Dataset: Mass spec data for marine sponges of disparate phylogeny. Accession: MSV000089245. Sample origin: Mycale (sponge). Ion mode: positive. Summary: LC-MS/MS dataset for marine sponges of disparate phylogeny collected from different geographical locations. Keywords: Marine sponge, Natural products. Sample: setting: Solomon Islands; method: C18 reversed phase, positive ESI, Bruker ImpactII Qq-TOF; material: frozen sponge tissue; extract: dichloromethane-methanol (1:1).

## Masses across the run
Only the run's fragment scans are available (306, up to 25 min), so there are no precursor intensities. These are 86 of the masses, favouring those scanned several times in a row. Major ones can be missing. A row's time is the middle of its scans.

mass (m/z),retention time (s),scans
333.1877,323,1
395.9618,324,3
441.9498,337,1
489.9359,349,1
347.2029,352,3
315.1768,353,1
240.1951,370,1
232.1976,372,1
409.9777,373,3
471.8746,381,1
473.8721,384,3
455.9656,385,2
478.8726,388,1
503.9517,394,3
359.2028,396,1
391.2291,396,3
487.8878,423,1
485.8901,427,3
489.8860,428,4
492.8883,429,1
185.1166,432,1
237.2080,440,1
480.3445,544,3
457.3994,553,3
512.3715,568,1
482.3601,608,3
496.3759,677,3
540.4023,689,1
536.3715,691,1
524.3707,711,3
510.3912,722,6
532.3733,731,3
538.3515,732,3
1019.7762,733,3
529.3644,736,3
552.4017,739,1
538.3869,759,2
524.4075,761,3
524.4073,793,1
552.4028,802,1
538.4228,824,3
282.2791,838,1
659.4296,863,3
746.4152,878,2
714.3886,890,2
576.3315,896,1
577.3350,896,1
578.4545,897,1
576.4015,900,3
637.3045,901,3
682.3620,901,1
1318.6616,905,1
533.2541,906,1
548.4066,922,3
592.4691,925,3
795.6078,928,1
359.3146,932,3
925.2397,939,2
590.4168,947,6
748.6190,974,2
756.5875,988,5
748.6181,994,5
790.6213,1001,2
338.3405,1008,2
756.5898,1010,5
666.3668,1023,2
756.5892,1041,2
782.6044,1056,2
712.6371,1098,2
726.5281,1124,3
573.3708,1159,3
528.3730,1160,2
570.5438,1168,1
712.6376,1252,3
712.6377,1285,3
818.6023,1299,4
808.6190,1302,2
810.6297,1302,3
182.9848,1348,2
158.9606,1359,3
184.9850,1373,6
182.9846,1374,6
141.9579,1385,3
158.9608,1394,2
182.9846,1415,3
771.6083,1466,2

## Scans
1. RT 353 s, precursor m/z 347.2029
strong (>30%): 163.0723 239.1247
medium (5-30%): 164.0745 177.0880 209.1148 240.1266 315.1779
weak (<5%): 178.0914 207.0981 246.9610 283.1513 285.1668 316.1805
[M+H]+ of C13H26N6O5; best candidate, uncertain: COCNc1nc(N(COC)COC)nc(N(COC)COC)n1. Confidence 0.69. Class: Triazines.
Chance of each structure for C13H26N6O5 [M+H]+: COCNc1nc(N(COC)COC)nc(N(COC)COC)n1, p=0.69; not listed, p=0.31
Annotated peaks: 315.1779 C12H23N6O4+ (CH4O lost); 207.0981 C7H15N2O5+; 177.0880 C7H9N6+; 163.0723 C6H7N6+

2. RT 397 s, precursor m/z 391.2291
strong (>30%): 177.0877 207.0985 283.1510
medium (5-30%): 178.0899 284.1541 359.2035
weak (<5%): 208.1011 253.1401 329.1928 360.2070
C15H30N6O6, seen as [M+H]+. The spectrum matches Hexa(methoxymethyl)melamine, O(C)CN(COC)c1nc(N(COC)COC)nc(N(COC)COC)n1 (MSI level 2). A positional isomer or stereoisomer could give the same spectrum. Compound class: Organic nitrogen compounds > Organonitrogen compounds.
Annotated peaks: 359.2035 C14H27N6O5+ (CH4O lost); 329.1928 C13H25N6O4+ (C2H6O2 lost); 253.1401 C9H21N2O6+; 207.0985 C8H11N6O+

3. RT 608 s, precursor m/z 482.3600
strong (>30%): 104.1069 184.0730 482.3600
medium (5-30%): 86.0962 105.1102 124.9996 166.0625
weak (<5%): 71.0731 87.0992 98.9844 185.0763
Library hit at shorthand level: LPC O-16:0 | C24H52NO6P | [M+H]+. Belongs to ether lysophosphatidylcholine.
Annotated peaks: 482.3600 C24H53NO6P+ precursor; 184.0730 C5H15NO4P+; 166.0625 C5H13NO3P+; 124.9996 C2H6O4P+; 104.1069 C5H14NO+; 98.9844 H4O4P+; 86.0962 C5H12N+

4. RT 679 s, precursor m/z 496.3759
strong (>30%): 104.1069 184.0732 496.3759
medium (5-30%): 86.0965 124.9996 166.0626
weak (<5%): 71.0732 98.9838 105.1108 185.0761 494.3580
Probably LPC O-17:0, C25H54NO6P, as [M+H]+. Confidence 0.79.
Annotated peaks: 496.3759 C25H55NO6P+ precursor; 184.0732 C5H15NO4P+; 166.0626 C5H13NO3P+; 124.9996 C2H6O4P+; 104.1069 C5H14NO+; 86.0965 C5H12N+

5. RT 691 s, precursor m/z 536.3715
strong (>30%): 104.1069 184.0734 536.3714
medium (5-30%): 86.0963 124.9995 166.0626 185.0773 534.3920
Lipid: LPC 19:1 (C27H54NO7P, [M+H]+).
Annotated peaks: 536.3714 C27H55NO7P+ precursor; 184.0734 C5H15NO4P+; 166.0626 C5H13NO3P+; 124.9995 C2H6O4P+; 104.1069 C5H14NO+; 86.0963 C5H12N+

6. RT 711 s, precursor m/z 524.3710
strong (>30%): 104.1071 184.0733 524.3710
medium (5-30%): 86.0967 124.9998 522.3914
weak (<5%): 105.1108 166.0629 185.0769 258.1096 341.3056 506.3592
[M+H]+ of LPC 18:0, C26H54NO7P (rule-based lipid annotation).
Annotated peaks: 524.3710 C26H55NO7P+ precursor; 184.0733 C5H15NO4P+; 166.0629 C5H13NO3P+; 124.9998 C2H6O4P+; 104.1071 C5H14NO+; 86.0967 C5H12N+

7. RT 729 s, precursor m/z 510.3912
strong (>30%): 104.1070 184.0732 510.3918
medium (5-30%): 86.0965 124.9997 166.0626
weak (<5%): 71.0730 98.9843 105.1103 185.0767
Lipid LPC O-18:0 (C26H56NO6P, [M+H]+), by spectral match. (ether lysophosphatidylcholine).
Annotated peaks: 510.3918 C26H57NO6P+ precursor; 184.0732 C5H15NO4P+; 166.0626 C5H13NO3P+; 124.9997 C2H6O4P+; 104.1070 C5H14NO+; 98.9843 H4O4P+; 86.0965 C5H12N+

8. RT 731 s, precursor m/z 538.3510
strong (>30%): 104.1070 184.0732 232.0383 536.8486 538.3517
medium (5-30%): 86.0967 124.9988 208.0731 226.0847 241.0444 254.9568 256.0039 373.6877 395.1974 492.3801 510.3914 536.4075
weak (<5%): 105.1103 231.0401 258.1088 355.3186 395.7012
Tentatively the lipid LPC 18:1;O (C26H52NO8P, [M+H]+). Confidence 0.56.
Annotated peaks: 538.3517 C26H53NO8P+ precursor; 226.0847 C7H17NO5P+; 208.0731 C7H15NO4P+; 184.0732 C5H15NO4P+; 124.9988 C2H6O4P+; 104.1070 C5H14NO+; 86.0967 C5H12N+

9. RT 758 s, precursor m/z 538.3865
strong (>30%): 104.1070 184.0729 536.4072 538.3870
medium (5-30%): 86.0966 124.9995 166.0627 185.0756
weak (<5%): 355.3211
Level 3: LPC 19:0 | C27H56NO7P | [M+H]+.
Annotated peaks: 538.3870 C27H57NO7P+ precursor; 355.3211 C22H43O3+; 184.0729 C5H15NO4P+; 166.0627 C5H13NO3P+; 124.9995 C2H6O4P+; 104.1070 C5H14NO+; 86.0966 C5H12N+

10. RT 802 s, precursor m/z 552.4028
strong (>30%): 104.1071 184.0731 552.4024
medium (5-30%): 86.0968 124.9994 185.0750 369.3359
[M+H]+ of LPC 20:0, C28H58NO7P (rule-based lipid annotation).
Annotated peaks: 552.4024 C28H59NO7P+ precursor; 369.3359 C23H45O3+; 184.0731 C5H15NO4P+; 124.9994 C2H6O4P+; 104.1071 C5H14NO+; 86.0968 C5H12N+

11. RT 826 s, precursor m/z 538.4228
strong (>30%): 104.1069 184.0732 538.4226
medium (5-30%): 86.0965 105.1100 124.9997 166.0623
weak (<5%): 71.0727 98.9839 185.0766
Ion C28H61NO6P+, likely [M+H]+ of C28H60NO6P; structure open. Confidence 0.87. Class: Glycerophospholipids.
Annotated peaks: 538.4226 C28H61NO6P+ precursor; 184.0732 C5H15NO4P+; 166.0623 C5H13NO3P+; 124.9997 C2H6O4P+; 104.1069 C5H14NO+; 86.0965 C5H12N+

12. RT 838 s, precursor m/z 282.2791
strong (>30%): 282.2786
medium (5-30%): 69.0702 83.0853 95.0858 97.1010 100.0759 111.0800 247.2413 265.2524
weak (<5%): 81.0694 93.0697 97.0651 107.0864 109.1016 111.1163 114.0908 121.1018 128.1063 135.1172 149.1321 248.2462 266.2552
Lipid FA 18:1 amide (C18H35NO, [M+H]+), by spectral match. The chain is known only by its carbons and double bonds. (fatty acid amide).
Annotated peaks: 282.2786 C18H36NO+ precursor; 265.2524 C18H33O+ (NH3 lost); 247.2413 C18H31+ (H2O + NH3 lost); 149.1321 C11H17+; 135.1172 C10H15+; 128.1063 C7H14NO+; 121.1018 C9H13+; 114.0908 C6H12NO+; 111.1163 C8H15+; 111.0800 C7H11O+; 109.1016 C8H13+; 107.0864 C8H11+; 100.0759 C5H10NO+; 97.1010 C7H13+; 97.0651 C6H9O+; 95.0858 C7H11+; 93.0697 C7H9+; 83.0853 C6H11+; 81.0694 C6H9+; 69.0702 C5H9+

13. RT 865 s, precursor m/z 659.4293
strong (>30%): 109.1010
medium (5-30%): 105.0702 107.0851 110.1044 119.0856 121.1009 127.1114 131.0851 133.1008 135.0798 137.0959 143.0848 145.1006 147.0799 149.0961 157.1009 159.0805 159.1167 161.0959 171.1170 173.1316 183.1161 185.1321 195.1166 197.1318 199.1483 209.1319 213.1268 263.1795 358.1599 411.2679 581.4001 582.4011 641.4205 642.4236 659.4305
Level 2: Fucoxanthin | C42H58O6 | [M+H]+ | CC(=O)OC1CC(C)(C)C(=C=CC(C)=CC=CC(C)=CC=CC=C(C)C=CC=C(C)C(=O)CC23OC2(C)CC(O)CC3(C)C)C(C)(O)C1. Compound class: Prenol lipids.
Annotated peaks: 659.4305 C42H59O6+ precursor; 411.2679 C30H35O+; 263.1795 C20H23+; 213.1268 C15H17O+; 209.1319 C16H17+; 199.1483 C15H19+; 197.1318 C15H17+; 195.1166 C15H15+; 185.1321 C14H17+; 183.1161 C14H15+; 173.1316 C13H17+; 171.1170 C13H15+; 161.0959 C11H13O+; 159.1167 C12H15+; 159.0805 C11H11O+; 157.1009 C12H13+; 149.0961 C10H13O+; 147.0799 C10H11O+; 145.1006 C11H13+; 143.0848 C11H11+; 137.0959 C9H13O+; 135.0798 C9H11O+; 133.1008 C10H13+; 131.0851 C10H11+; 127.1114 C8H15O+; 121.1009 C9H13+; 119.0856 C9H11+; 109.1010 C8H13+; 107.0851 C8H11+; 105.0702 C8H9+

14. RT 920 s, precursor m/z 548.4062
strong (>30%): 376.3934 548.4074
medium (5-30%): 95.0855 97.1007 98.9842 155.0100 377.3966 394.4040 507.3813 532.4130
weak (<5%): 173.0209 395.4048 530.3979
Probably LPE O-24:2, C29H58NO6P, as [M+H]+. Confidence 0.78.
Annotated peaks: 548.4074 C29H59NO6P+ precursor; 530.3979 C29H57NO5P+ (H2O lost); 507.3813 C27H56O6P+ (C2H3N lost); 394.4040 C26H52NO+; 376.3934 C26H50N+; 173.0209 C3H10O6P+; 155.0100 C3H8O5P+; 98.9842 H4O4P+; 97.1007 C7H13+; 95.0855 C7H11+

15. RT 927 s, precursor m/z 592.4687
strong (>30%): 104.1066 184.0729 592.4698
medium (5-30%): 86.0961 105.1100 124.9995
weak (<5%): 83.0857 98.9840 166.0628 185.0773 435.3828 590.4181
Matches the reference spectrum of LPC O-24:1: C32H66NO6P, ion [M+H]+. The chain is known only by its carbons and double bonds. (ether lysophosphatidylcholine).
Annotated peaks: 592.4698 C32H67NO6P+ precursor; 184.0729 C5H15NO4P+; 166.0628 C5H13NO3P+; 124.9995 C2H6O4P+; 104.1066 C5H14NO+; 86.0961 C5H12N+

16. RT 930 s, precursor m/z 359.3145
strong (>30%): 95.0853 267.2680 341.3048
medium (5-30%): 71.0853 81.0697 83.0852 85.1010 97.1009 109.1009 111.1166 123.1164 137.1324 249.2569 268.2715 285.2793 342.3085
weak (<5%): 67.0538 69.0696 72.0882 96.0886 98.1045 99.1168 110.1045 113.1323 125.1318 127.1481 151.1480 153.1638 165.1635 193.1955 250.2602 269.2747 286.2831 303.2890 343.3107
Level 3: C21H42O4 | [M+H]+ | MG 18:0 or isomer. (monoacylglycerol).
Annotated peaks: 341.3048 C21H41O3+ (H2O lost); 285.2793 C18H37O2+ (C3H6O2 lost); 267.2680 C18H35O+ (C3H8O3 lost); 249.2569 C18H33+; 165.1635 C12H21+; 151.1480 C11H19+; 137.1324 C10H17+; 125.1318 C9H17+; 123.1164 C9H15+; 111.1166 C8H15+; 109.1009 C8H13+; 99.1168 C7H15+; 97.1009 C7H13+; 95.0853 C7H11+; 85.1010 C6H13+; 83.0852 C6H11+; 81.0697 C6H9+; 71.0853 C5H11+; 69.0696 C5H9+; 67.0538 C5H7+

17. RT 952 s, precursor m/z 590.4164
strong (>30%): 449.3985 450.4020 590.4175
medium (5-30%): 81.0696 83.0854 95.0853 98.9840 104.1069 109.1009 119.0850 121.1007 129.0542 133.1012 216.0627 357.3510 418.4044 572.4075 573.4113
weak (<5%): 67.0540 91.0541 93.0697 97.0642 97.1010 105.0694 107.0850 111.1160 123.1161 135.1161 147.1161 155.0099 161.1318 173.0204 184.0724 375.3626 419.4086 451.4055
Ion C31H61NO7P+, likely [M+H]+ of C31H60NO7P; structure open. Confidence 0.93. Class: Glycerophospholipids.
Annotated peaks: 590.4175 C31H61NO7P+ precursor; 572.4075 C31H59NO6P+ (H2O lost); 449.3985 C29H53O3+; 418.4044 C28H52NO+; 357.3510 C26H45+; 216.0627 C5H15NO6P+; 147.1161 C11H15+; 135.1161 C10H15+; 133.1012 C10H13+; 129.0542 C6H9O3+; 123.1161 C9H15+; 121.1007 C9H13+; 119.0850 C9H11+; 109.1009 C8H13+; 107.0850 C8H11+; 104.1069 C5H14NO+; 98.9840 H4O4P+; 97.1010 C7H13+; 97.0642 C6H9O+; 95.0853 C7H11+; 83.0854 C6H11+; 81.0696 C6H9+

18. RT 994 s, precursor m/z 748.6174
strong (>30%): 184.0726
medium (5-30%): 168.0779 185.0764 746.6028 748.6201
Lipid PC O-34:0 (C42H86NO7P, [M+H]+); chains and positions are not fixed. Confidence 0.98.
Annotated peaks: 748.6201 C42H87NO7P+ precursor; 184.0726 C5H15NO4P+; 168.0779 C5H15NO3P+

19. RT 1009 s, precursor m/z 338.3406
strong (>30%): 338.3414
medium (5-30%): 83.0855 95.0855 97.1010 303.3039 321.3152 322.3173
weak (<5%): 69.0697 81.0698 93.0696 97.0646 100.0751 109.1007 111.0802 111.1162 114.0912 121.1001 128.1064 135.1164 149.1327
Lipid FA 22:1 amide (C22H43NO, [M+H]+); chains and positions are not fixed. Confidence 0.95.
Annotated peaks: 338.3414 C22H44NO+ precursor; 321.3152 C22H41O+ (NH3 lost); 303.3039 C22H39+ (H2O + NH3 lost); 149.1327 C11H17+; 135.1164 C10H15+; 128.1064 C7H14NO+; 114.0912 C6H12NO+; 111.1162 C8H15+; 111.0802 C7H11O+; 109.1007 C8H13+; 100.0751 C5H10NO+; 97.1010 C7H13+; 97.0646 C6H9O+; 95.0855 C7H11+; 93.0696 C7H9+; 83.0855 C6H11+; 81.0698 C6H9+; 69.0697 C5H9+

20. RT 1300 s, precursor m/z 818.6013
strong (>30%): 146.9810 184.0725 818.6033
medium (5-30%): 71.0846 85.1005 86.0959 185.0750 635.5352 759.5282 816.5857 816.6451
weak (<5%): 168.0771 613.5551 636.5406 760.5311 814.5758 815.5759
Ion C48H85NO7P+, likely [M+H]+ of C48H84NO7P; structure open. Confidence 0.83. Class: Glycerophospholipids. This scan alone may not settle the call.
Annotated peaks: 818.6033 C48H85NO7P+ precursor; 635.5352 C36H76O6P+; 184.0725 C5H15NO4P+; 86.0959 C5H12N+; 85.1005 C6H13+; 71.0846 C5H11+

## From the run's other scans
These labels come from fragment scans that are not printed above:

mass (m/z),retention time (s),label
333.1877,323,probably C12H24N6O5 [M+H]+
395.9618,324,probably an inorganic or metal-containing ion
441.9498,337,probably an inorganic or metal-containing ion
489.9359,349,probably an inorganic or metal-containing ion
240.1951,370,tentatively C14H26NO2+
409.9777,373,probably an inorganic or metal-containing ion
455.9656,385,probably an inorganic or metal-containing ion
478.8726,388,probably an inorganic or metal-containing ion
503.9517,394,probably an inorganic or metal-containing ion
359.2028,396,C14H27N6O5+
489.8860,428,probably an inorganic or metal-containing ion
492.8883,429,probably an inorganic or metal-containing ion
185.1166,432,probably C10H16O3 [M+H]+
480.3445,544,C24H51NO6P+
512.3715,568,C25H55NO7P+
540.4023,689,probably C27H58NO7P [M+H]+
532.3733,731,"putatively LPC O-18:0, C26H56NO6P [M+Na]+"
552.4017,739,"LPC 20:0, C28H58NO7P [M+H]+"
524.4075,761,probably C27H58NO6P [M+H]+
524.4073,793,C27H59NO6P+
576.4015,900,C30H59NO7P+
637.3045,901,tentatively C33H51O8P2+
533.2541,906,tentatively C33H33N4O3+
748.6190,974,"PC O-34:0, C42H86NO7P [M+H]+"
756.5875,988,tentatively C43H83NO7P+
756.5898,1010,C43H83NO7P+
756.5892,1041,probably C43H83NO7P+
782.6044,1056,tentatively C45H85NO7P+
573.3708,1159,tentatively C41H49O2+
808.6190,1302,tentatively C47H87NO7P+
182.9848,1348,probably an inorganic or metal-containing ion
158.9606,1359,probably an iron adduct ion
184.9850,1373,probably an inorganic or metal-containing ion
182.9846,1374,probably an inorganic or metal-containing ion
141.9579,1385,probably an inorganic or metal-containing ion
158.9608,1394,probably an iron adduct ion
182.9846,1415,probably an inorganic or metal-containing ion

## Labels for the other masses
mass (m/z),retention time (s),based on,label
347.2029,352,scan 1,"tentatively COCNc1nc(N(COC)COC)nc(N(COC)COC)n1, C13H26N6O5 [M+H]+, usually a lab contaminant"
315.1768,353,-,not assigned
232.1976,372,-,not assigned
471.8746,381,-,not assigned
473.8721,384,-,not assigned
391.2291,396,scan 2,"putatively Hexa(methoxymethyl)melamine, C15H30N6O6 [M+H]+, usually a lab contaminant"
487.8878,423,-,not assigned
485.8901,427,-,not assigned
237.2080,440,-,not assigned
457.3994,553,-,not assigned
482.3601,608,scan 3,"putatively LPC O-16:0, C24H52NO6P [M+H]+"
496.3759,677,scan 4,"likely LPC O-17:0, C25H54NO6P [M+H]+"
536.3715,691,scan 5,"LPC 19:1, C27H54NO7P [M+H]+"
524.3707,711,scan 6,"LPC 18:0, C26H54NO7P [M+H]+"
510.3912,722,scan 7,"putatively LPC O-18:0, C26H56NO6P [M+H]+"
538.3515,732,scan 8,"tentatively LPC 18:1;O, C26H52NO8P [M+H]+"
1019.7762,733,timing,probably [2M+H]+ of the molecule that gives 532.3733 (putatively LPC O-18:0)
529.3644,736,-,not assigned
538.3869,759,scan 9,"LPC 19:0, C27H56NO7P [M+H]+"
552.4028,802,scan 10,"LPC 20:0, C28H58NO7P [M+H]+"
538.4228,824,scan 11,probably C28H60NO6P [M+H]+
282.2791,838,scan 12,"putatively FA 18:1 amide, C18H35NO [M+H]+, usually a lab contaminant"
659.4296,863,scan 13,"putatively Fucoxanthin, C42H58O6 [M+H]+"
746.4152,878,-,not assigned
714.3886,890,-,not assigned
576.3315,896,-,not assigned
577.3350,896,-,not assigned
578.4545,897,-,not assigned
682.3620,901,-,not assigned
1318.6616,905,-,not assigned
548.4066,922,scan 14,"likely LPE O-24:2, C29H58NO6P [M+H]+"
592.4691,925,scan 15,"putatively LPC O-24:1, C32H66NO6P [M+H]+"
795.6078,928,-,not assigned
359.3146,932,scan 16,"tentatively MG 18:0 or an isomer, C21H42O4 [M+H]+"
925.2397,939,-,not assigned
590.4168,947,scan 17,probably C31H60NO7P [M+H]+
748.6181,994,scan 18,"PC O-34:0, C42H86NO7P [M+H]+"
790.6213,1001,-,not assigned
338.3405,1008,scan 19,"FA 22:1 amide, C22H43NO [M+H]+, usually a lab contaminant"
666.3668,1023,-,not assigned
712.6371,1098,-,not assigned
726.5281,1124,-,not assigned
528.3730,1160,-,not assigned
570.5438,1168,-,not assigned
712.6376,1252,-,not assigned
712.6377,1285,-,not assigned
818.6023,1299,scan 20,probably C48H84NO7P [M+H]+
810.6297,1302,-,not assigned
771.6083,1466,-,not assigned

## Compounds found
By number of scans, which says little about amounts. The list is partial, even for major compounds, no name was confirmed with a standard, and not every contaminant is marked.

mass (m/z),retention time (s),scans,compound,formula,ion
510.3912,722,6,putatively LPC O-18:0,C26H56NO6P,[M+H]+
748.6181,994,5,PC O-34:0,C42H86NO7P,[M+H]+
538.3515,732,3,tentatively LPC 18:1;O,C26H52NO8P,[M+H]+
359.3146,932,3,tentatively MG 18:0 or an isomer,C21H42O4,[M+H]+
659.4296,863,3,putatively Fucoxanthin,C42H58O6,[M+H]+
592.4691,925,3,putatively LPC O-24:1,C32H66NO6P,[M+H]+
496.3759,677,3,likely LPC O-17:0,C25H54NO6P,[M+H]+
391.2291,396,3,"putatively Hexa(methoxymethyl)melamine, usually a lab contaminant",C15H30N6O6,[M+H]+
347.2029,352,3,"tentatively COCNc1nc(N(COC)COC)nc(N(COC)COC)n1, usually a lab contaminant",C13H26N6O5,[M+H]+
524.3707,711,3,LPC 18:0,C26H54NO7P,[M+H]+
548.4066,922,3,likely LPE O-24:2,C29H58NO6P,[M+H]+
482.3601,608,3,putatively LPC O-16:0,C24H52NO6P,[M+H]+
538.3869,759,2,LPC 19:0,C27H56NO7P,[M+H]+
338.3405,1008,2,"FA 22:1 amide, usually a lab contaminant",C22H43NO,[M+H]+
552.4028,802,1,LPC 20:0,C28H58NO7P,[M+H]+
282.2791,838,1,"putatively FA 18:1 amide, usually a lab contaminant",C18H35NO,[M+H]+
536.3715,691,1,LPC 19:1,C27H54NO7P,[M+H]+